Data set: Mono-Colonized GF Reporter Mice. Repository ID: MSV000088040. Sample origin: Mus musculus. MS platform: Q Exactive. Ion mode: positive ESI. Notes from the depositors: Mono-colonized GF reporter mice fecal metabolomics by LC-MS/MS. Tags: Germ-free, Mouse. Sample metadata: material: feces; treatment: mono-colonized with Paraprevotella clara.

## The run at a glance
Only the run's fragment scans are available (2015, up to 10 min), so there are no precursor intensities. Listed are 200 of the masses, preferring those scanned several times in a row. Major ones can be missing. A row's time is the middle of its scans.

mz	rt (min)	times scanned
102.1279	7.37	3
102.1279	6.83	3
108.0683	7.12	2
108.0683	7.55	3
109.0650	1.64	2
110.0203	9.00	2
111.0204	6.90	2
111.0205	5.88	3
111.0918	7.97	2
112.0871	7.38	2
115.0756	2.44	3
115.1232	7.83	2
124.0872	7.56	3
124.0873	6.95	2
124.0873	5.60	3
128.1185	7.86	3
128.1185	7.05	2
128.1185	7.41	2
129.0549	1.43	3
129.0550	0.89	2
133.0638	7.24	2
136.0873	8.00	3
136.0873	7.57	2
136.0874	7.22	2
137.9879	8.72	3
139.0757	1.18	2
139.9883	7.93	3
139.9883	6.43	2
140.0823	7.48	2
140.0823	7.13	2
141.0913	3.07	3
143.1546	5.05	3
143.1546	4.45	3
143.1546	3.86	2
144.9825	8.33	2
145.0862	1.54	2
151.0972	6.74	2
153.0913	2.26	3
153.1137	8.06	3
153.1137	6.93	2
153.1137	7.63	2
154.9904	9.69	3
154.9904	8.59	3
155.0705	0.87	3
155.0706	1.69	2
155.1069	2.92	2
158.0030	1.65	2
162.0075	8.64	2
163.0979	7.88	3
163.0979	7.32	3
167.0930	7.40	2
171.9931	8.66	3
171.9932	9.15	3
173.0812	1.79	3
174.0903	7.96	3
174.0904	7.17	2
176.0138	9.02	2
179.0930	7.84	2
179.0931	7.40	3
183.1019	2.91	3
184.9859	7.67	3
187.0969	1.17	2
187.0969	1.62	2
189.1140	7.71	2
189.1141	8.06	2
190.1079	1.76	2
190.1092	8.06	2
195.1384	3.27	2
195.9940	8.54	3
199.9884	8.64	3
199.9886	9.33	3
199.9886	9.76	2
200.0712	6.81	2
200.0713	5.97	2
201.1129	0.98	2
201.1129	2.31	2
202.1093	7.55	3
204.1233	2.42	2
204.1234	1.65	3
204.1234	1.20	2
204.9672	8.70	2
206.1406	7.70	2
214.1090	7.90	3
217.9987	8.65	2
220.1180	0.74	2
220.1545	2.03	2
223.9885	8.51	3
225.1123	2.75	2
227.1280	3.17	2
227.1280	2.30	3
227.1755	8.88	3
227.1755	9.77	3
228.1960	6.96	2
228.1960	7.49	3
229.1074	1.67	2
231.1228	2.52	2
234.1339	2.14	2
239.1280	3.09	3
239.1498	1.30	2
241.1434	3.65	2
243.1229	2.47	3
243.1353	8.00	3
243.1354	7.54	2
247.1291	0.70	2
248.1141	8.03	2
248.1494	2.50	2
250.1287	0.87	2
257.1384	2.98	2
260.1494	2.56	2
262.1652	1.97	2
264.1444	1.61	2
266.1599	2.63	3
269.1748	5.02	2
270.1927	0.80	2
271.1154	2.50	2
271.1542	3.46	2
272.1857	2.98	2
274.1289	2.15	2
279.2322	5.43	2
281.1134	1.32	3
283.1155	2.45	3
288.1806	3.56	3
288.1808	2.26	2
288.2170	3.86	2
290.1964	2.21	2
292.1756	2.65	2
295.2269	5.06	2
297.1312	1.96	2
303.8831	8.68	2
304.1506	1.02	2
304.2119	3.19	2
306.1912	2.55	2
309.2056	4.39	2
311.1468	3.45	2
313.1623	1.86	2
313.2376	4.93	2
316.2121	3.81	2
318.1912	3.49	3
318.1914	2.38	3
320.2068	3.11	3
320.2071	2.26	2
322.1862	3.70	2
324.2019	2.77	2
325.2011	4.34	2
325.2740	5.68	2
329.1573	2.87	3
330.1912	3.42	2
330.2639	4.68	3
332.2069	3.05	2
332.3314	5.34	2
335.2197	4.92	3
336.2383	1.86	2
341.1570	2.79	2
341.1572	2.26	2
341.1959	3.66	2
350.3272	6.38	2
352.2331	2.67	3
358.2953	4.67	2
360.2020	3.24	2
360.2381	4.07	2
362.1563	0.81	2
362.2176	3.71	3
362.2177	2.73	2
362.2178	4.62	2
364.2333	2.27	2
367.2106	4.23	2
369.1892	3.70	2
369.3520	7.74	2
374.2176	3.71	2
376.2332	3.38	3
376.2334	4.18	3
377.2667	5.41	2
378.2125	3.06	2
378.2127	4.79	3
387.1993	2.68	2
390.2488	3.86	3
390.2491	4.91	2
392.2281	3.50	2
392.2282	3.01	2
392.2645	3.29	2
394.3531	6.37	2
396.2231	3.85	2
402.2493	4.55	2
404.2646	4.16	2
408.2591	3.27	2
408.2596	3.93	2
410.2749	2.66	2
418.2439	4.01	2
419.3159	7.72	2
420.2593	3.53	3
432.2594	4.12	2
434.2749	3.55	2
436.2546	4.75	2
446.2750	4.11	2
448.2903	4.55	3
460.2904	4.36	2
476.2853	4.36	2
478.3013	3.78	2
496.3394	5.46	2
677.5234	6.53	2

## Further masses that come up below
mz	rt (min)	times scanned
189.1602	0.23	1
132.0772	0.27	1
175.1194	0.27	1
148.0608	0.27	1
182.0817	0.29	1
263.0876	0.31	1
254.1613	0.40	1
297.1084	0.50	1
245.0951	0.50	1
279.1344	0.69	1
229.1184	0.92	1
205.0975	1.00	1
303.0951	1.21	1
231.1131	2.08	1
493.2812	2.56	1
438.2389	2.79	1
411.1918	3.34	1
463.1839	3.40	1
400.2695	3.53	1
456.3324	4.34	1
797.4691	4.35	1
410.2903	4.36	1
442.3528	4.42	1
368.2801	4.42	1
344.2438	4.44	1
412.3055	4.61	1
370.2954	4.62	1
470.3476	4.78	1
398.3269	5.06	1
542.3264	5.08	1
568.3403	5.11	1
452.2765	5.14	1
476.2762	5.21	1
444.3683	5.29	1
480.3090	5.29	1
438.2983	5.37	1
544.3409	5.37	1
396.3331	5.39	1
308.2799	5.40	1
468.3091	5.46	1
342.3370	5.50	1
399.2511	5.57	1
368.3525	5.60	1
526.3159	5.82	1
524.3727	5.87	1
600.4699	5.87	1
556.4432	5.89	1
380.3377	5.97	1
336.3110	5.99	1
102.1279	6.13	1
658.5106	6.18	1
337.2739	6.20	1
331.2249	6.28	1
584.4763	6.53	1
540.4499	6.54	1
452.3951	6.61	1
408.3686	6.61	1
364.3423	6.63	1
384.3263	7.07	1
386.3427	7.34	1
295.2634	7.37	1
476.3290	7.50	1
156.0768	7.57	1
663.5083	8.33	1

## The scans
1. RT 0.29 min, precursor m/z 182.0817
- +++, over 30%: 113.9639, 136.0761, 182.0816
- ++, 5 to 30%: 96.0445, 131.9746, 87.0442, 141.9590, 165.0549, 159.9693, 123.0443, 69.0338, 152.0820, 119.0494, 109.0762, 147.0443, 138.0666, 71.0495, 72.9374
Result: Tentatively Tyrosine, NC(Cc1ccc(O)cc1)C(=O)O (C9H11NO3, [M+H]+).

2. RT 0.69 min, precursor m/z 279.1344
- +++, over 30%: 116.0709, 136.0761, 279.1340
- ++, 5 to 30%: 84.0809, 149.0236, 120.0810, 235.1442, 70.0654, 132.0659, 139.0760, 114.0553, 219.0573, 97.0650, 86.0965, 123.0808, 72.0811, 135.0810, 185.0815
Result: [M+H]+ of C14H18N2O4; probably tyrosyl-proline, NC(Cc1ccc(O)cc1)C(=O)N1CCCC1C(=O)O or a near isomer. Class: Carboxylic acids and derivatives.
Possible structures for C14H18N2O4 [M+H]+ (probability):
- tyrosyl-proline, NC(Cc1ccc(O)cc1)C(=O)N1CCCC1C(=O)O: 0.43
- not listed: 0.57
Fragment ions:
- 70.0654 C4H8N+
- 72.0811 C4H10N+
- 84.0809 C5H10N+ (C9H9NO4 lost)
- 86.0965 C5H12N+ (C9H7NO4 lost)
- 97.0650 C6H9O+ (C8H10N2O3 lost)
- 114.0553 C5H8NO2+ (C9H11NO2 lost)
- 116.0709 C5H10NO2+ (C9H9NO2 lost)
- 120.0810 C8H10N+ (C6H9NO4 lost)
- 132.0659 C5H10NO3+ (C9H9NO lost)
- 135.0810 C9H11O+ (C5H8N2O3 lost)
- 136.0761 C8H10NO+ (C6H9NO3 lost)
- 139.0760 C8H11O2+ (C6H8N2O2 lost)
- 149.0236 C8H5O3+ (C6H14N2O lost)
- 185.0815 C9H13O4+ (C5H6N2 lost)
- 235.1442 C13H19N2O2+ (CO2 lost)
- 279.1340 C14H19N2O4+ (precursor)

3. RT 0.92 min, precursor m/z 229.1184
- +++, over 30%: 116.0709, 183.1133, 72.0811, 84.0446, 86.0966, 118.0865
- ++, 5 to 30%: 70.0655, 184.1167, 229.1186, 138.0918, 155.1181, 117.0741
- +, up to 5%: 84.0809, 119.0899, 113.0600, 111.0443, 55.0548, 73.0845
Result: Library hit: Pyroglutamylvaline; C10H16N2O4; [M+H]+; C(C)(C)C(NC(=O)C1CCC(=O)N1)C(=O)O. Compound class: Organic acids and derivatives > Carboxylic acids and derivatives.
Fragment ions:
- 55.0548 C4H7+ (C6H10N2O4 lost)
- 70.0655 C4H8N+ pyrrolinium (proline/pyrrolidine immonium)
- 72.0811 C4H10N+ valine immonium
- 84.0446 C4H6NO+ from *C1CCC(=O)N1
- 86.0966 C5H12N+ (C5H5NO4 lost)
- 116.0709 C5H10NO2+ (C5H7NO2 lost)
- 118.0865 C5H12NO2+ (C5H5NO2 lost)
- 138.0918 C8H12NO+ (C2H5NO3 lost)
- 155.1181 C8H15N2O+ (C2H2O3 lost)
- 183.1133 C9H15N2O2+ (CH2O2 lost)
- 229.1186 C10H17N2O4+ (precursor)

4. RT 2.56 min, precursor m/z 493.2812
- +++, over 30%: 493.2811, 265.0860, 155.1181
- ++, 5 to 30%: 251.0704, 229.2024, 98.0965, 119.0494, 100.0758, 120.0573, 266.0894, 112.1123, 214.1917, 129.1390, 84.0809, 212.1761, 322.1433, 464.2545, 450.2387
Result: Tentatively O=C1C2c3cc(ccc3OC2c2ccc(O)cc2)C2CC(O)=NCCCN1CCCCNCCCN2 or a related isomer (C28H36N4O4, [M+H]+). Class: 2-arylbenzofuran flavonoids.
Possible structures for C28H36N4O4 [M+H]+ (probability):
- O=C1C2c3cc(ccc3OC2c2ccc(O)cc2)C2CC(O)=NCCCN1CCCCNCCCN2: 0.35
- O=C1CC2NCCCNCCCCN(CCCN1)C(=O)C=Cc1ccc(O)c(c1)Oc1ccc2cc1: 0.12
- O=C1CC2NCCCNCCCCN(CCCN1)C(=O)C1c3c(cccc32)OC1c1ccc(O)cc1: 0.11
- O=C1CC2NCCCCNCCCN(CCCN1)C(=O)C1c3cc2ccc3OC1c1ccc(O)cc1: 0.06
- not listed: 0.36
Fragment ions:
- 84.0809 C5H10N+
- 98.0965 C6H12N+
- 100.0758 C5H10NO+
- 112.1123 C7H14N+
- 119.0494 C8H7O+
- 120.0573 C8H8O+•
- 129.1390 C7H17N2+
- 155.1181 C8H15N2O+
- 212.1761 C11H22N3O+
- 214.1917 C11H24N3O+
- 229.2024 C11H25N4O+
- 251.0704 C16H11O3+
- 265.0860 C17H13O3+
- 450.2387 C26H32N3O4+ (C2H5N lost)
- 464.2545 C27H34N3O4+ (CH3N lost)
- 493.2811 C28H37N4O4+ (precursor)

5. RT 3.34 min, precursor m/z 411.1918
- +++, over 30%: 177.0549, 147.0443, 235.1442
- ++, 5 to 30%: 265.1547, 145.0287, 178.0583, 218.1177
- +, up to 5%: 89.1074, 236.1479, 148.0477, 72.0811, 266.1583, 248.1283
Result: [M+H]+ of C23H26N2O5, probably COc1cc(C=CC(=O)NCCCCNC(=O)C=Cc2ccc(O)cc2)ccc1O. Class: Cinnamic acids and derivatives.
Possible structures for C23H26N2O5 [M+H]+ (probability):
- COc1cc(C=CC(=O)NCCCCNC(=O)C=Cc2ccc(O)cc2)ccc1O: 0.71
- Coumaroyl feruloylputrescine, COc1cc(C=CC(=O)N(CCCCN)C(=O)C=Cc2ccc(O)cc2)ccc1O: 0.04
- not listed: 0.25
Fragment ions:
- 89.1074 C4H13N2+
- 145.0287 C9H5O2+
- 147.0443 C9H7O2+ coumaroyl acylium
- 177.0549 C10H9O3+ feruloyl acylium
- 218.1177 C13H16NO2+ from *CCCCNC(=O)C=Cc1ccc(O)cc1
- 235.1442 C13H19N2O2+ from *NCCCCNC(=O)C=Cc1ccc(O)cc1
- 265.1547 C14H21N2O3+ (C9H6O2 lost)

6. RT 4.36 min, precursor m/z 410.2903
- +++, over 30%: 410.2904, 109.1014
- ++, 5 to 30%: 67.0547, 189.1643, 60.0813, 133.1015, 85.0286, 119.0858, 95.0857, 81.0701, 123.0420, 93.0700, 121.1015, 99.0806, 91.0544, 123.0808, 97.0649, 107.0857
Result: Fragments are those of a acylcarnitine. Mass fits CAR 16:3;O, C23H39NO5, as [M+H]+.
Fragment ions:
- 60.0813 C3H10N+
- 67.0547 C5H7+
- 81.0701 C6H9+
- 85.0286 C4H5O2+
- 91.0544 C7H7+
- 93.0700 C7H9+
- 95.0857 C7H11+
- 97.0649 C6H9O+
- 99.0806 C6H11O+
- 107.0857 C8H11+
- 109.1014 C8H13+
- 119.0858 C9H11+
- 133.1015 C10H13+
- 189.1643 C14H21+
- 410.2904 C23H40NO5+ (precursor)

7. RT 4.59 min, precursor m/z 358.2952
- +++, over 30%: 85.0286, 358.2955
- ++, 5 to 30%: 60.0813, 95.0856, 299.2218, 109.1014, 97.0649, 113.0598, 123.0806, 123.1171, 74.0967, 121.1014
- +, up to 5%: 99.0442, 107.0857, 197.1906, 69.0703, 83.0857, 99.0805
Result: [M+H]+ of CAR 13:0, C20H39NO4 (rule-based lipid annotation).
Fragment ions:
- 60.0813 C3H10N+
- 69.0703 C5H9+
- 74.0967 C4H12N+
- 83.0857 C6H11+
- 85.0286 C4H5O2+
- 95.0856 C7H11+
- 97.0649 C6H9O+
- 99.0442 C5H7O2+
- 99.0805 C6H11O+
- 107.0857 C8H11+
- 109.1014 C8H13+
- 113.0598 C6H9O2+
- 123.1171 C9H15+
- 197.1906 C13H25O+ (C7H15NO3 lost)
- 299.2218 C17H31O4+ (C3H9N lost)
- 358.2955 C20H40NO4+ (precursor)

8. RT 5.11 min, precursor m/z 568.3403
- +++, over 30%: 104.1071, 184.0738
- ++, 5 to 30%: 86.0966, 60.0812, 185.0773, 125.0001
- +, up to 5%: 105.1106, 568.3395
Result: LPC 22:6, C30H50NO7P, [M+H]+; lysophosphatidylcholine by its class-specific fragments.
Fragment ions:
- 60.0812 C3H10N+
- 86.0966 C5H12N+
- 104.1071 C5H14NO+
- 125.0001 C2H6O4P+
- 184.0738 C5H15NO4P+
- 568.3395 C30H51NO7P+ (precursor)

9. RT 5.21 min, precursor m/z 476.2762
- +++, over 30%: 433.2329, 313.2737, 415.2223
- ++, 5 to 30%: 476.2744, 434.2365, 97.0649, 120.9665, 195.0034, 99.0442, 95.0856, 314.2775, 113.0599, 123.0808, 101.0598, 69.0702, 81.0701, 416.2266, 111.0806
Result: Tentative: LPE 16:0 (C21H44NO7P, [M+Na]+). The spectrum gives chain length, not branching or attachment site. Belongs to lysophosphatidylethanolamine.
Fragment ions:
- 69.0702 C5H9+
- 81.0701 C6H9+
- 95.0856 C7H11+
- 195.0034 C3H9NaO6P+
- 313.2737 C19H37O3+ (C2H7NNaO4P lost)
- 415.2223 C19H37NaO6P+ (C2H7NO lost)
- 433.2329 C19H39NaO7P+ (C2H5N lost)
- 476.2744 C21H44NNaO7P+ (precursor)

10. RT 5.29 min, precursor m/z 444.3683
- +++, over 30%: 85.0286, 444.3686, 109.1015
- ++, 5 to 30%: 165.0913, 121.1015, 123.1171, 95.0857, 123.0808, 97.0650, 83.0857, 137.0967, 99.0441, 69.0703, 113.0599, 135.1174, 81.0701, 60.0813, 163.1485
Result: Lipid: CAR 18:0;O (C25H49NO5, [M+H]+).
Fragment ions:
- 60.0813 C3H10N+
- 69.0703 C5H9+
- 81.0701 C6H9+
- 83.0857 C6H11+
- 85.0286 C4H5O2+
- 95.0857 C7H11+
- 97.0650 C6H9O+
- 99.0441 C5H7O2+
- 109.1015 C8H13+
- 113.0599 C6H9O2+
- 123.1171 C9H15+
- 135.1174 C10H15+
- 137.0967 C9H13O+
- 163.1485 C12H19+
- 165.0913 C10H13O2+
- 444.3686 C25H50NO5+ (precursor)

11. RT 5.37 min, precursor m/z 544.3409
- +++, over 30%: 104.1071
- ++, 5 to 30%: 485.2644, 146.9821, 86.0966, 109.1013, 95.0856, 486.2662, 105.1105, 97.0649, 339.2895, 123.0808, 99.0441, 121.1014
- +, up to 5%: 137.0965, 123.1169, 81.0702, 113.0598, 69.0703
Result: C26H52NO7P, [M+Na]+: LPC 18:1 or an isomer (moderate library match). Compound class: lysophosphatidylcholine.
Fragment ions:
- 81.0702 C6H9+
- 86.0966 C5H12N+
- 95.0856 C7H11+
- 104.1071 C5H14NO+
- 109.1013 C8H13+
- 146.9821 C2H5NaO4P+
- 339.2895 C21H39O3+
- 485.2644 C23H43NaO7P+ (C3H9N lost)

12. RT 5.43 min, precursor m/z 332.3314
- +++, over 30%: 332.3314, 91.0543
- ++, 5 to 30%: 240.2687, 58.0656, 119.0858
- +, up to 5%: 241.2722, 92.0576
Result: Benzyl-dimethyl-tetradecylammonium, CCCCCCCCCCCCCC[N+](C)(C)Cc1ccccc1 or a close isomer (C23H42N, [M]+). Class: Benzene and substituted derivatives.
Fragment ions:
- 58.0656 C3H8N+
- 91.0543 C7H7+
- 119.0858 C9H11+
- 240.2687 C16H34N+ (C7H8 lost)
- 332.3314 C23H42N+ (precursor)

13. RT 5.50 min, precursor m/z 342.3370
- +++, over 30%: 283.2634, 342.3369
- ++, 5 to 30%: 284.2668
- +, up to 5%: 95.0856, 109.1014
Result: Tentatively hexadecanoylcholine, CCCCCCCCCCCCCCCC(=O)OCC[N+](C)(C)C or a related isomer (C21H44NO2, [M]+). Class: Organonitrogen compounds.
Fragment ions:
- 283.2634 C18H35O2+ (C3H9N lost)
- 342.3369 C21H44NO2+ (precursor)

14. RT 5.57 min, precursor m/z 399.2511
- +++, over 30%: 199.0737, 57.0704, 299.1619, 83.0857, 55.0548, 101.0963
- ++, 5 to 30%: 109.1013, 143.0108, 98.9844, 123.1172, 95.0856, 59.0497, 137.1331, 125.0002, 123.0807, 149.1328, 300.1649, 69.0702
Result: Tri(butoxyethyl)phosphate, CCCCOCCOP(=O)(OCCOCCCC)OCCOCCCC; C18H39O7P, [M+H]+. No standard was run. Class: Organic phosphoric acids and derivatives.
Possible structures for C18H39O7P [M+H]+ (probability):
- Tri(butoxyethyl)phosphate, CCCCOCCOP(=O)(OCCOCCCC)OCCOCCCC: 0.93
- not listed: 0.07
Fragment ions:
- 55.0548 C4H7+
- 57.0704 C4H9+ from *CCCC
- 59.0497 C3H7O+
- 69.0702 C5H9+
- 83.0857 C6H11+
- 95.0856 C7H11+
- 98.9844 H4O4P+
- 101.0963 C6H13O+ from *CCOCCCC
- 109.1013 C8H13+
- 123.1172 C9H15+
- 125.0002 C2H6O4P+
- 137.1331 C10H17+
- 143.0108 C2H8O5P+
- 149.1328 C11H17+
- 199.0737 C6H16O5P+
- 299.1619 C12H28O6P+ from *OP(=O)(OCCOCCCC)OCCOCCCC

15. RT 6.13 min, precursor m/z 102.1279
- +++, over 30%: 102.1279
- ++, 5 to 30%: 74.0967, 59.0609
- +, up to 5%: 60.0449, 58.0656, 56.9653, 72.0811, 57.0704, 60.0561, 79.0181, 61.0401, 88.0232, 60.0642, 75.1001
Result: [M+H]+ of C6H15N, probably Triethylamine, CCN(CC)CC. Class: Organonitrogen compounds.
Possible structures for C6H15N [M+H]+ (probability):
- Triethylamine, CCN(CC)CC: 0.80
- not listed: 0.20
Fragment ions:
- 57.0704 C4H9+ (C2H7N lost)
- 58.0656 C3H8N+ (C3H8 lost)
- 72.0811 C4H10N+ (C2H6 lost)
- 74.0967 C4H12N+ (C2H4 lost)
- 102.1279 C6H16N+ (precursor)

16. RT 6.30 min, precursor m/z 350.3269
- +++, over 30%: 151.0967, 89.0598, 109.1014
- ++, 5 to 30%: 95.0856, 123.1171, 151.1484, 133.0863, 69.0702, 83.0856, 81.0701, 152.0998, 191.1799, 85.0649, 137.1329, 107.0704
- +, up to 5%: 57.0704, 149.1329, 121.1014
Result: Tentatively 2-[2-(2-tridecoxyethoxy)ethoxy]ethanol, CCCCCCCCCCCCCOCCOCCOCCO or a related isomer (C19H40O4, [M+NH4]+). Class: Organooxygen compounds.
Possible structures for C19H40O4 [M+NH4]+ (probability):
- 2-[2-(2-tridecoxyethoxy)ethoxy]ethanol, CCCCCCCCCCCCCOCCOCCOCCO: 0.38
- 2-[2-(2-tridecan-2-yloxyethoxy)ethoxy]ethanol, CCCCCCCCCCCC(C)OCCOCCOCCO: 0.05
- 2-[2-[2-(11-methyldodecoxy)ethoxy]ethoxy]ethanol, CC(C)CCCCCCCCCCOCCOCCOCCO: 0.04
- not listed: 0.53
Fragment ions:
- 57.0704 C4H9+
- 69.0702 C5H9+
- 81.0701 C6H9+
- 83.0856 C6H11+
- 85.0649 C5H9O+
- 95.0856 C7H11+
- 107.0704 C4H11O3+
- 109.1014 C8H13+
- 123.1171 C9H15+
- 137.1329 C10H17+
- 149.1329 C11H17+
- 151.0967 C6H15O4+ (C13H29N lost)
- 151.1484 C11H19+
- 191.1799 C14H23+

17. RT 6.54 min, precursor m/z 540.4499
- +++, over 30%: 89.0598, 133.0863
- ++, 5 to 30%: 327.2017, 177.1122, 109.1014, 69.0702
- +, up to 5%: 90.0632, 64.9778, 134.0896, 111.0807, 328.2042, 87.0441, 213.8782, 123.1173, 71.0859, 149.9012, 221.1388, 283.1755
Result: Tentatively CCCCCCCCCCCCCCOCCOCCOCCOCCOCCOCCOCCO or a related isomer (C28H58O8, [M+NH4]+). Class: Organooxygen compounds.
Fragment ions:
- 69.0702 C5H9+
- 109.1014 C8H13+
- 327.2017 C14H31O8+

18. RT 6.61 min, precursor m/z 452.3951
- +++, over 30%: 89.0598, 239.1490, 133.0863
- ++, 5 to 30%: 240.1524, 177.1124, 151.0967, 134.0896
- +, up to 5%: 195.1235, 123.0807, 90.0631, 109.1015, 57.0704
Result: [M+NH4]+ of C24H50O6; probably CCCCCCCCCCCCCCOCCOCCOCCOCCOCCO or a near isomer. Class: Organooxygen compounds.
Fragment ions:
- 151.0967 C6H15O4+
- 195.1235 C8H19O5+
- 239.1490 C10H23O6+

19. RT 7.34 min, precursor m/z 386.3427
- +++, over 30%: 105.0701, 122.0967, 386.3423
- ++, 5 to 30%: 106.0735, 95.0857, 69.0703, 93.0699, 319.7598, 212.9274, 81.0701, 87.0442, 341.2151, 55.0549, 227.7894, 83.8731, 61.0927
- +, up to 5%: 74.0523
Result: Tentatively the lipid FA 18:1 amide of phenethylamine (C26H43NO, [M+H]+).
Fragment ions:
- 55.0549 C4H7+
- 69.0703 C5H9+
- 81.0701 C6H9+
- 93.0699 C7H9+
- 95.0857 C7H11+
- 105.0701 C8H9+
- 122.0967 C8H12N+
- 386.3423 C26H44NO+ (precursor)

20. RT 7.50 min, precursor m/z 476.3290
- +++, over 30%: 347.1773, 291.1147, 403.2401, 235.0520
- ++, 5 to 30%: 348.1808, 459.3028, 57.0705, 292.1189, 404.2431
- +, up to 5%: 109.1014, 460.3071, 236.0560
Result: Tentatively bis(2,4-ditert-butylphenyl) hydrogen phosphite, CC(C)(C)c1ccc(OP(O)Oc2ccc(C(C)(C)C)cc2C(C)(C)C)c(C(C)(C)C)c1 (C28H43O3P, [M+NH4]+). Class: Benzene and substituted derivatives.
Possible structures for C28H43O3P [M+NH4]+ (probability):
- bis(2,4-ditert-butylphenyl) hydrogen phosphite, CC(C)(C)c1ccc(OP(O)Oc2ccc(C(C)(C)C)cc2C(C)(C)C)c(C(C)(C)C)c1: 0.59
- not listed: 0.41
Fragment ions:
- 57.0705 C4H9+
- 109.1014 C8H13+
- 235.0520 C12H12O3P+
- 291.1147 C16H20O3P+ (C12H27N lost)
- 347.1773 C20H28O3P+ (C8H19N lost)
- 403.2401 C24H36O3P+ (C4H11N lost)
- 459.3028 C28H44O3P+ (NH3 lost)

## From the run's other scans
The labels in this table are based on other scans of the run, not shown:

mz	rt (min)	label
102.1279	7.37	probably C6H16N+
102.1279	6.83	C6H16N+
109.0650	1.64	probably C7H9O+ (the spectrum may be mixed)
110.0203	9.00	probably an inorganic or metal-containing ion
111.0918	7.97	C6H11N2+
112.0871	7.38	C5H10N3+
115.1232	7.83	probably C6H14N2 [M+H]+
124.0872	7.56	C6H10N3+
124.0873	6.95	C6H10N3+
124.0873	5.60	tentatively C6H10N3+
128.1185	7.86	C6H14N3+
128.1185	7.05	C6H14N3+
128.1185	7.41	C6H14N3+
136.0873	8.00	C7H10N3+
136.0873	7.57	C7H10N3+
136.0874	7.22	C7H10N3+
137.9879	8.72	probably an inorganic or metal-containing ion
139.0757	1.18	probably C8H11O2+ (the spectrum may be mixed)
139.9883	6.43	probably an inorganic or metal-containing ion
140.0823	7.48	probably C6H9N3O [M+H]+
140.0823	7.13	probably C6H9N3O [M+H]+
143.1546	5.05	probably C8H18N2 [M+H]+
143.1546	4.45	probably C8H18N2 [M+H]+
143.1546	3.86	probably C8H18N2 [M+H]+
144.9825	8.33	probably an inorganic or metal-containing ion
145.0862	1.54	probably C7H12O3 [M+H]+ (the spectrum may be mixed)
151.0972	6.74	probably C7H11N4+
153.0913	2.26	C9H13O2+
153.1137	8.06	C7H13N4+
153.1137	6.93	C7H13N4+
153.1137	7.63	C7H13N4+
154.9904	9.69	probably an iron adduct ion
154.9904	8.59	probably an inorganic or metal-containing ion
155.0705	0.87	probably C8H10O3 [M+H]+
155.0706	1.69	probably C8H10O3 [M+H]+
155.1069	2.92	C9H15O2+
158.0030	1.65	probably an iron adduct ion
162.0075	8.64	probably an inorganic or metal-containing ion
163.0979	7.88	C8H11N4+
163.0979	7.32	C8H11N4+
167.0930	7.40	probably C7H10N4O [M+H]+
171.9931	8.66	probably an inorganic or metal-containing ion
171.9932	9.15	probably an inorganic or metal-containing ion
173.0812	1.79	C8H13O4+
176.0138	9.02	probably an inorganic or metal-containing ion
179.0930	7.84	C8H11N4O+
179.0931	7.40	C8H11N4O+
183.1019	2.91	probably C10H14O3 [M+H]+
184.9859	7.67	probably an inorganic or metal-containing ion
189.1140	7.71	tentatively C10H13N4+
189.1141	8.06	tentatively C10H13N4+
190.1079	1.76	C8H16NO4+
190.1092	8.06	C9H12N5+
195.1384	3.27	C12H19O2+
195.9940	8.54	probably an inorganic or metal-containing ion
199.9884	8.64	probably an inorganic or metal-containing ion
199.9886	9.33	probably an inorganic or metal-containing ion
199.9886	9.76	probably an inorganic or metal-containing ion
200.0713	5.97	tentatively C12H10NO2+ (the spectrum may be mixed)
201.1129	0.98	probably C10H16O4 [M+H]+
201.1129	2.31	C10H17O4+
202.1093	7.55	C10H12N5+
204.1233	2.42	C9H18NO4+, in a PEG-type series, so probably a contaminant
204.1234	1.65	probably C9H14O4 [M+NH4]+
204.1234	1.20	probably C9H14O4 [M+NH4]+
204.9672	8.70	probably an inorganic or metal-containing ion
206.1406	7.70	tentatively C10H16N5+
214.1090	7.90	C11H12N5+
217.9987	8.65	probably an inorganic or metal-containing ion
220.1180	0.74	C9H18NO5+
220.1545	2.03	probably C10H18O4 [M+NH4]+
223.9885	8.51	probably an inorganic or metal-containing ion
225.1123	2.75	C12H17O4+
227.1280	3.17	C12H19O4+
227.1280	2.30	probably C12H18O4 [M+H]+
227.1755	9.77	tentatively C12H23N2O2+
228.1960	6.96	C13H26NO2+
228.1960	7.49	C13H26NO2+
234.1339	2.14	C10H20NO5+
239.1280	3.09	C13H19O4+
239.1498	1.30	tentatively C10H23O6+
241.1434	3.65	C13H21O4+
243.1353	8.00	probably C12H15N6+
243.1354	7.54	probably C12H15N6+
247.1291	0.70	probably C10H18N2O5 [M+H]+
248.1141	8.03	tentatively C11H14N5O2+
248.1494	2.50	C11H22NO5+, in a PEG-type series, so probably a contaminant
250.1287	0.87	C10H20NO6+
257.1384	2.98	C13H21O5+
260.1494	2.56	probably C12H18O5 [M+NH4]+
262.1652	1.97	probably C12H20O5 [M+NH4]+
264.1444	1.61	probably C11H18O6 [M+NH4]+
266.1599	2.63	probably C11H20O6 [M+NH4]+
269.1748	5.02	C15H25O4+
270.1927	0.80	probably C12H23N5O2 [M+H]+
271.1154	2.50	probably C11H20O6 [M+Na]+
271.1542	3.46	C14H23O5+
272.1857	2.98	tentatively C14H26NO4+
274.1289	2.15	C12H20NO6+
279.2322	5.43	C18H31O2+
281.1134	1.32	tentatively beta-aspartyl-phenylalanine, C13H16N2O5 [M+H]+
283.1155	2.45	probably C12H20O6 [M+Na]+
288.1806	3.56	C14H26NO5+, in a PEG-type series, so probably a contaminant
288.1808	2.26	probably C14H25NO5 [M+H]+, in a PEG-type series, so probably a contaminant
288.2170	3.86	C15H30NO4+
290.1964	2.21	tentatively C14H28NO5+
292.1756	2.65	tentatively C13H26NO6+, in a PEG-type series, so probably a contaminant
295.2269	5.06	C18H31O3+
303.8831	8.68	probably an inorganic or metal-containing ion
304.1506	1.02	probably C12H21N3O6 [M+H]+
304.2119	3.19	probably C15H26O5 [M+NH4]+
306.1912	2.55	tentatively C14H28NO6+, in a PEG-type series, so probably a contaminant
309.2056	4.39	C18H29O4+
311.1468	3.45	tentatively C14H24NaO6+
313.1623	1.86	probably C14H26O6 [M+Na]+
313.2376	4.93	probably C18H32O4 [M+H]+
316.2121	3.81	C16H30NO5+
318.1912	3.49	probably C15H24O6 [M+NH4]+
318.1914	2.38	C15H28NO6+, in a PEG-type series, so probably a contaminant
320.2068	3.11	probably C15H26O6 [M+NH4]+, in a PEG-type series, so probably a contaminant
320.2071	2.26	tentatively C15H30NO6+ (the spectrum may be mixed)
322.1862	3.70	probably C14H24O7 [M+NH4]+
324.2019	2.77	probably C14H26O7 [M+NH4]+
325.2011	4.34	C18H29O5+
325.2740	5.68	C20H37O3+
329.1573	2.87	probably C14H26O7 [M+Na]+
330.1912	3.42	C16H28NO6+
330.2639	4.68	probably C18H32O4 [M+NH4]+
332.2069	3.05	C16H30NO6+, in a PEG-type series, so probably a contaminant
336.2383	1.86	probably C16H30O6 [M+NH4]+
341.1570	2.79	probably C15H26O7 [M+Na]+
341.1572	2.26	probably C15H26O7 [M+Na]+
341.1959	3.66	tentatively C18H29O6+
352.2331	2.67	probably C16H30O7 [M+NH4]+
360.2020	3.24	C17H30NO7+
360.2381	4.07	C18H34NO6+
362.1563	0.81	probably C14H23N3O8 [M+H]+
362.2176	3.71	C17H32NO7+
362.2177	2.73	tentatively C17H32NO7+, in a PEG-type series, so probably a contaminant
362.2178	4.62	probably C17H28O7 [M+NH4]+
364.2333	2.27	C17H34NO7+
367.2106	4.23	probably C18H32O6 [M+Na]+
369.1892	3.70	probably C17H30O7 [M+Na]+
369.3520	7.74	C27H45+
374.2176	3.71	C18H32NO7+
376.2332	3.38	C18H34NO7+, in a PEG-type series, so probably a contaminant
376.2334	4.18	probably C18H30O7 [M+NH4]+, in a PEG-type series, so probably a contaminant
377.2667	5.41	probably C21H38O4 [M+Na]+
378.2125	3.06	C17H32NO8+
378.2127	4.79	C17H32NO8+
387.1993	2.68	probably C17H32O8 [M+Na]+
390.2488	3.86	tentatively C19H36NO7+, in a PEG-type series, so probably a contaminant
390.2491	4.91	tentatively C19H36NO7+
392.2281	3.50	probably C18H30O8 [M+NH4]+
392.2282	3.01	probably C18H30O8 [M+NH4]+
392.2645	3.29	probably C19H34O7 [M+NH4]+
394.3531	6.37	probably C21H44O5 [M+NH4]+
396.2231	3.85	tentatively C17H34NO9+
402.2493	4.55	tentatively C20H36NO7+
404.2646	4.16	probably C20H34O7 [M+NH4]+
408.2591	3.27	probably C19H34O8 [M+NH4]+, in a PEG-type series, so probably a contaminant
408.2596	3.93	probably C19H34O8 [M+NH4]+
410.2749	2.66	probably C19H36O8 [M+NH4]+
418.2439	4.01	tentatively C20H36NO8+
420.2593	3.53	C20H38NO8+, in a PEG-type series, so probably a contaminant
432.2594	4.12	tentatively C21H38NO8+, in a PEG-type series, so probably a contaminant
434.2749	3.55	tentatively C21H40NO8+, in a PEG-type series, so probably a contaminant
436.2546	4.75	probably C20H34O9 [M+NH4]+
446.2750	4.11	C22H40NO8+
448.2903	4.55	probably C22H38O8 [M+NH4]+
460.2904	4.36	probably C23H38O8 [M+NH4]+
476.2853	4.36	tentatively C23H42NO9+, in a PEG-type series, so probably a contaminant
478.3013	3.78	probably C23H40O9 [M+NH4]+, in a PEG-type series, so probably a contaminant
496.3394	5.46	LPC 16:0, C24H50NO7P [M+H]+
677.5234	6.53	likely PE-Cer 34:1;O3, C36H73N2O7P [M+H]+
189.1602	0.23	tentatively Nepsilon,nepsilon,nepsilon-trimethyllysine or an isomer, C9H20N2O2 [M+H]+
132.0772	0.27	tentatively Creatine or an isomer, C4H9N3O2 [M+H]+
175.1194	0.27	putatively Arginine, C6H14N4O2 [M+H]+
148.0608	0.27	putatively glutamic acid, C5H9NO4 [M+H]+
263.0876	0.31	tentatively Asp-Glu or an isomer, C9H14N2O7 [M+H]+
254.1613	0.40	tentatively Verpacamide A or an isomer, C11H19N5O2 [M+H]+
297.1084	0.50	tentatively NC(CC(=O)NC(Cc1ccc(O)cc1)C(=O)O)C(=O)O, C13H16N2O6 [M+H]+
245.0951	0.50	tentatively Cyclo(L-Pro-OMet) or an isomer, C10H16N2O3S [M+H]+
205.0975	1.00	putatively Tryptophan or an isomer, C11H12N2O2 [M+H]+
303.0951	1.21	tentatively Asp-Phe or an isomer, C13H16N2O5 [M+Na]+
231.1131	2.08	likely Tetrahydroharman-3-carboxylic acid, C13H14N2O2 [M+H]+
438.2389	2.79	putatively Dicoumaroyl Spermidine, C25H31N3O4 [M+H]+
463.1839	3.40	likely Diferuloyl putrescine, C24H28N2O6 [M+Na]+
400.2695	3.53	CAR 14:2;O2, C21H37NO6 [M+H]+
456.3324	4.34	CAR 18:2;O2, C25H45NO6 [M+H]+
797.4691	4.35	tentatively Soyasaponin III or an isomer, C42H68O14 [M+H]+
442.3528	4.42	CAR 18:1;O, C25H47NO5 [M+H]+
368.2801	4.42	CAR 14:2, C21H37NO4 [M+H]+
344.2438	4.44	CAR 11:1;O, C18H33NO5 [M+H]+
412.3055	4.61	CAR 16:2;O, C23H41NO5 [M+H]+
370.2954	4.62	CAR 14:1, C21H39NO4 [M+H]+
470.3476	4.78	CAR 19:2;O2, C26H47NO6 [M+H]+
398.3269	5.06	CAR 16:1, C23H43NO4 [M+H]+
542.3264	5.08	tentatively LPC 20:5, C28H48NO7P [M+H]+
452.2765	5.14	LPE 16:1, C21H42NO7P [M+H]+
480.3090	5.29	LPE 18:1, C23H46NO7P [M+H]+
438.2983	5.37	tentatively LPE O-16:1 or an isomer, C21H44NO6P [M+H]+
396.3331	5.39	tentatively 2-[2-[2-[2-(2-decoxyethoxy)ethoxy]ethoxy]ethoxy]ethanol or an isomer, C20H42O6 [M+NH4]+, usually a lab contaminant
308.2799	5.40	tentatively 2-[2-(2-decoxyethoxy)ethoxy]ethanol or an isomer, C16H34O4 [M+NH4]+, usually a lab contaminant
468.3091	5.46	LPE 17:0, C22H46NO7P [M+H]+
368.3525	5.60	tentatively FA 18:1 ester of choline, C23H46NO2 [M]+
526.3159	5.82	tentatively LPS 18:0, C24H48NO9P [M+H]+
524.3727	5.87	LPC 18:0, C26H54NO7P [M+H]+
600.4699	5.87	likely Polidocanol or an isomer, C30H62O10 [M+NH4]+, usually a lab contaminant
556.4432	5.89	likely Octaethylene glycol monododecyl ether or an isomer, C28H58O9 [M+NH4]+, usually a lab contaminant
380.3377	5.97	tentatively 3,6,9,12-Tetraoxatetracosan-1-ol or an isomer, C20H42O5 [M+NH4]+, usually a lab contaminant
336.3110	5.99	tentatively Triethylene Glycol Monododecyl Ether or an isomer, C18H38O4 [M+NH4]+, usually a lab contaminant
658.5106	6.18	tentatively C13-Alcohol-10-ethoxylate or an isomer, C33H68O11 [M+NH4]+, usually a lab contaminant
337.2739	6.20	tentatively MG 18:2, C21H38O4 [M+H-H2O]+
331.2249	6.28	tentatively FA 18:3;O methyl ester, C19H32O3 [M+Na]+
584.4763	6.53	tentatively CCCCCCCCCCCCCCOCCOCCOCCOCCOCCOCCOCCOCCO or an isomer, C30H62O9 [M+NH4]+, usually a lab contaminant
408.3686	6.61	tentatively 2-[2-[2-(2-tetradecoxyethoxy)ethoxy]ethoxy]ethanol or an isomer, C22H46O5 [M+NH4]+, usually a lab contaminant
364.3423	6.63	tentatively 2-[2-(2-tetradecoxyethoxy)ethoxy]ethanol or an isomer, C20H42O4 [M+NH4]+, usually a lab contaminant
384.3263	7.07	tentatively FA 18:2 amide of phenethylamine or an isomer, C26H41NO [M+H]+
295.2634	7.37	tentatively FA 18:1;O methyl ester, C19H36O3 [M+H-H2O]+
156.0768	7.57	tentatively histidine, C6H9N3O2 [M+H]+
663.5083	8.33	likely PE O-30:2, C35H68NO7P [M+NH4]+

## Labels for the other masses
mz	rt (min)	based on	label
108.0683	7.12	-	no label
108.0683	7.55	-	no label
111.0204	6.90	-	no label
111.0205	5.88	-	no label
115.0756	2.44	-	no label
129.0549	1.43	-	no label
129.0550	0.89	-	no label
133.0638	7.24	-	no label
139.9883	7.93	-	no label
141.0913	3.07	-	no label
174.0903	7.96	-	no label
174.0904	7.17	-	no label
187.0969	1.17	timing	probably [M+H]+ of the molecule that gives 204.1234 (C9H14O4)
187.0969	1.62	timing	probably [M+H]+ of the molecule that gives 204.1234 (C9H14O4)
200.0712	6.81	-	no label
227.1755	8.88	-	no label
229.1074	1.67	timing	probably [M+H-H2O]+ of the molecule that gives 264.1444 (C11H18O6)
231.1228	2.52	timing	probably [M+H-H2O]+ of the molecule that gives 271.1154 (C11H20O6)
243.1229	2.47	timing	probably [M+H-H2O]+ of the molecule that gives 283.1155 (C12H20O6)
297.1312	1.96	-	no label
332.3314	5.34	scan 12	Benzyl-dimethyl-tetradecylammonium or an isomer, C23H42N [M]+, usually a lab contaminant
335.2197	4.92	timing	probably [M+Na]+ of the molecule that gives 313.2376 (C18H32O4)
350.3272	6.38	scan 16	tentatively 2-[2-(2-tridecoxyethoxy)ethoxy]ethanol or an isomer, C19H40O4 [M+NH4]+, usually a lab contaminant
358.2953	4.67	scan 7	CAR 13:0, C20H39NO4 [M+H]+
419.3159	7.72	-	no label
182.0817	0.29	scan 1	tentatively Tyrosine, C9H11NO3 [M+H]+
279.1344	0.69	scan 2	likely tyrosyl-proline or an isomer, C14H18N2O4 [M+H]+
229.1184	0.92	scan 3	putatively Pyroglutamylvaline, C10H16N2O4 [M+H]+
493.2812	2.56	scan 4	tentatively O=C1C2c3cc(ccc3OC2c2ccc(O)cc2)C2CC(O)=NCCCN1CCCCNCCCN2 or an isomer, C28H36N4O4 [M+H]+
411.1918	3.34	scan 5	likely COc1cc(C=CC(=O)NCCCCNC(=O)C=Cc2ccc(O)cc2)ccc1O, C23H26N2O5 [M+H]+
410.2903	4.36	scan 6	CAR 16:3;O, C23H39NO5 [M+H]+
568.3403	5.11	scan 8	LPC 22:6, C30H50NO7P [M+H]+
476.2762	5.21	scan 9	tentatively LPE 16:0 or an isomer, C21H44NO7P [M+Na]+
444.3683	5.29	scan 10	CAR 18:0;O, C25H49NO5 [M+H]+
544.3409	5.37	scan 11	tentatively LPC 18:1 or an isomer, C26H52NO7P [M+Na]+
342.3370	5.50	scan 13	tentatively hexadecanoylcholine or an isomer, C21H44NO2 [M]+
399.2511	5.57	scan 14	Tri(butoxyethyl)phosphate, C18H39O7P [M+H]+, usually a lab contaminant
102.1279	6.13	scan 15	likely Triethylamine, C6H15N [M+H]+, usually a lab contaminant
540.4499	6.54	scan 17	tentatively CCCCCCCCCCCCCCOCCOCCOCCOCCOCCOCCOCCO or an isomer, C28H58O8 [M+NH4]+, usually a lab contaminant
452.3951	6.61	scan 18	likely CCCCCCCCCCCCCCOCCOCCOCCOCCOCCO or an isomer, C24H50O6 [M+NH4]+, usually a lab contaminant
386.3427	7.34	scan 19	tentatively FA 18:1 amide of phenethylamine, C26H43NO [M+H]+
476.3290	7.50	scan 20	tentatively bis(2,4-ditert-butylphenyl) hydrogen phosphite, C28H43O3P [M+NH4]+, usually a lab contaminant

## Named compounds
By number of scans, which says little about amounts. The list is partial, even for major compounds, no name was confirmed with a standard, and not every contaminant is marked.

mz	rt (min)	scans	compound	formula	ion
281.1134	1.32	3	tentatively beta-aspartyl-phenylalanine	C13H16N2O5	[M+H]+
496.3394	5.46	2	LPC 16:0	C24H50NO7P	[M+H]+
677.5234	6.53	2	likely PE-Cer 34:1;O3	C36H73N2O7P	[M+H]+
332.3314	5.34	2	Benzyl-dimethyl-tetradecylammonium or an isomer, usually a lab contaminant	C23H42N	[M]+
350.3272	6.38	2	tentatively 2-[2-(2-tridecoxyethoxy)ethoxy]ethanol or an isomer, usually a lab contaminant	C19H40O4	[M+NH4]+
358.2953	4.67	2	CAR 13:0	C20H39NO4	[M+H]+
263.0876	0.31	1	tentatively Asp-Glu or an isomer	C9H14N2O7	[M+H]+
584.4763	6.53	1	tentatively CCCCCCCCCCCCCCOCCOCCOCCOCCOCCOCCOCCOCCO or an isomer, usually a lab contaminant	C30H62O9	[M+NH4]+
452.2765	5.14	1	LPE 16:1	C21H42NO7P	[M+H]+
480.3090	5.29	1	LPE 18:1	C23H46NO7P	[M+H]+
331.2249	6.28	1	tentatively FA 18:3;O methyl ester	C19H32O3	[M+Na]+
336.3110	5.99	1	tentatively Triethylene Glycol Monododecyl Ether or an isomer, usually a lab contaminant	C18H38O4	[M+NH4]+
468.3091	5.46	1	LPE 17:0	C22H46NO7P	[M+H]+
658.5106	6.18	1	tentatively C13-Alcohol-10-ethoxylate or an isomer, usually a lab contaminant	C33H68O11	[M+NH4]+
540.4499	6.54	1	tentatively CCCCCCCCCCCCCCOCCOCCOCCOCCOCCOCCOCCO or an isomer, usually a lab contaminant	C28H58O8	[M+NH4]+
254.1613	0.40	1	tentatively Verpacamide A or an isomer	C11H19N5O2	[M+H]+
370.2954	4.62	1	CAR 14:1	C21H39NO4	[M+H]+
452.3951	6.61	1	likely CCCCCCCCCCCCCCOCCOCCOCCOCCOCCO or an isomer, usually a lab contaminant	C24H50O6	[M+NH4]+
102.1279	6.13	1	likely Triethylamine, usually a lab contaminant	C6H15N	[M+H]+
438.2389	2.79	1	putatively Dicoumaroyl Spermidine	C25H31N3O4	[M+H]+
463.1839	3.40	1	likely Diferuloyl putrescine	C24H28N2O6	[M+Na]+
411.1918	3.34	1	likely COc1cc(C=CC(=O)NCCCCNC(=O)C=Cc2ccc(O)cc2)ccc1O	C23H26N2O5	[M+H]+
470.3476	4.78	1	CAR 19:2;O2	C26H47NO6	[M+H]+
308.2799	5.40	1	tentatively 2-[2-(2-decoxyethoxy)ethoxy]ethanol or an isomer, usually a lab contaminant	C16H34O4	[M+NH4]+
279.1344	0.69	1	likely tyrosyl-proline or an isomer	C14H18N2O4	[M+H]+
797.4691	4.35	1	tentatively Soyasaponin III or an isomer	C42H68O14	[M+H]+
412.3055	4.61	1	CAR 16:2;O	C23H41NO5	[M+H]+
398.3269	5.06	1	CAR 16:1	C23H43NO4	[M+H]+
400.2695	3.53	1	CAR 14:2;O2	C21H37NO6	[M+H]+
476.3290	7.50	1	tentatively bis(2,4-ditert-butylphenyl) hydrogen phosphite, usually a lab contaminant	C28H43O3P	[M+NH4]+
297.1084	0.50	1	tentatively NC(CC(=O)NC(Cc1ccc(O)cc1)C(=O)O)C(=O)O	C13H16N2O6	[M+H]+
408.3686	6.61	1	tentatively 2-[2-[2-(2-tetradecoxyethoxy)ethoxy]ethoxy]ethanol or an isomer, usually a lab contaminant	C22H46O5	[M+NH4]+
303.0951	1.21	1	tentatively Asp-Phe or an isomer	C13H16N2O5	[M+Na]+
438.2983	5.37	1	tentatively LPE O-16:1 or an isomer	C21H44NO6P	[M+H]+
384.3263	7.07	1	tentatively FA 18:2 amide of phenethylamine or an isomer	C26H41NO	[M+H]+
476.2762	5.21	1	tentatively LPE 16:0 or an isomer	C21H44NO7P	[M+Na]+
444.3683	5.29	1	CAR 18:0;O	C25H49NO5	[M+H]+
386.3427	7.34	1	tentatively FA 18:1 amide of phenethylamine	C26H43NO	[M+H]+
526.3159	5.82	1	tentatively LPS 18:0	C24H48NO9P	[M+H]+
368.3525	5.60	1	tentatively FA 18:1 ester of choline	C23H46NO2	[M]+
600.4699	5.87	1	likely Polidocanol or an isomer, usually a lab contaminant	C30H62O10	[M+NH4]+
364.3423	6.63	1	tentatively 2-[2-(2-tetradecoxyethoxy)ethoxy]ethanol or an isomer, usually a lab contaminant	C20H42O4	[M+NH4]+
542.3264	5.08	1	tentatively LPC 20:5	C28H48NO7P	[M+H]+
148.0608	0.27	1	putatively glutamic acid	C5H9NO4	[M+H]+
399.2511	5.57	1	Tri(butoxyethyl)phosphate, usually a lab contaminant	C18H39O7P	[M+H]+
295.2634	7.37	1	tentatively FA 18:1;O methyl ester	C19H36O3	[M+H-H2O]+
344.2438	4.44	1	CAR 11:1;O	C18H33NO5	[M+H]+
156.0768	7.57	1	tentatively histidine	C6H9N3O2	[M+H]+
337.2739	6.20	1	tentatively MG 18:2	C21H38O4	[M+H-H2O]+
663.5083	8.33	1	likely PE O-30:2	C35H68NO7P	[M+NH4]+
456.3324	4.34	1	CAR 18:2;O2	C25H45NO6	[M+H]+
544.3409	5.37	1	tentatively LPC 18:1 or an isomer	C26H52NO7P	[M+Na]+
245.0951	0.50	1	tentatively Cyclo(L-Pro-OMet) or an isomer	C10H16N2O3S	[M+H]+
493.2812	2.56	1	tentatively O=C1C2c3cc(ccc3OC2c2ccc(O)cc2)C2CC(O)=NCCCN1CCCCNCCCN2 or an isomer	C28H36N4O4	[M+H]+
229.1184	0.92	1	putatively Pyroglutamylvaline	C10H16N2O4	[M+H]+
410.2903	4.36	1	CAR 16:3;O	C23H39NO5	[M+H]+
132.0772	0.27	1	tentatively Creatine or an isomer	C4H9N3O2	[M+H]+
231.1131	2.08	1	likely Tetrahydroharman-3-carboxylic acid	C13H14N2O2	[M+H]+
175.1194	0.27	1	putatively Arginine	C6H14N4O2	[M+H]+
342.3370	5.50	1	tentatively hexadecanoylcholine or an isomer	C21H44NO2	[M]+
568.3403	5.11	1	LPC 22:6	C30H50NO7P	[M+H]+
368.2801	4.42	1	CAR 14:2	C21H37NO4	[M+H]+
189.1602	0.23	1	tentatively Nepsilon,nepsilon,nepsilon-trimethyllysine or an isomer	C9H20N2O2	[M+H]+
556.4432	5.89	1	likely Octaethylene glycol monododecyl ether or an isomer, usually a lab contaminant	C28H58O9	[M+NH4]+
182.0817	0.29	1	tentatively Tyrosine	C9H11NO3	[M+H]+
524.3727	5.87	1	LPC 18:0	C26H54NO7P	[M+H]+
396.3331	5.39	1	tentatively 2-[2-[2-[2-(2-decoxyethoxy)ethoxy]ethoxy]ethoxy]ethanol or an isomer, usually a lab contaminant	C20H42O6	[M+NH4]+
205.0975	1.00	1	putatively Tryptophan or an isomer	C11H12N2O2	[M+H]+
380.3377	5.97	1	tentatively 3,6,9,12-Tetraoxatetracosan-1-ol or an isomer, usually a lab contaminant	C20H42O5	[M+NH4]+
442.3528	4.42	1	CAR 18:1;O	C25H47NO5	[M+H]+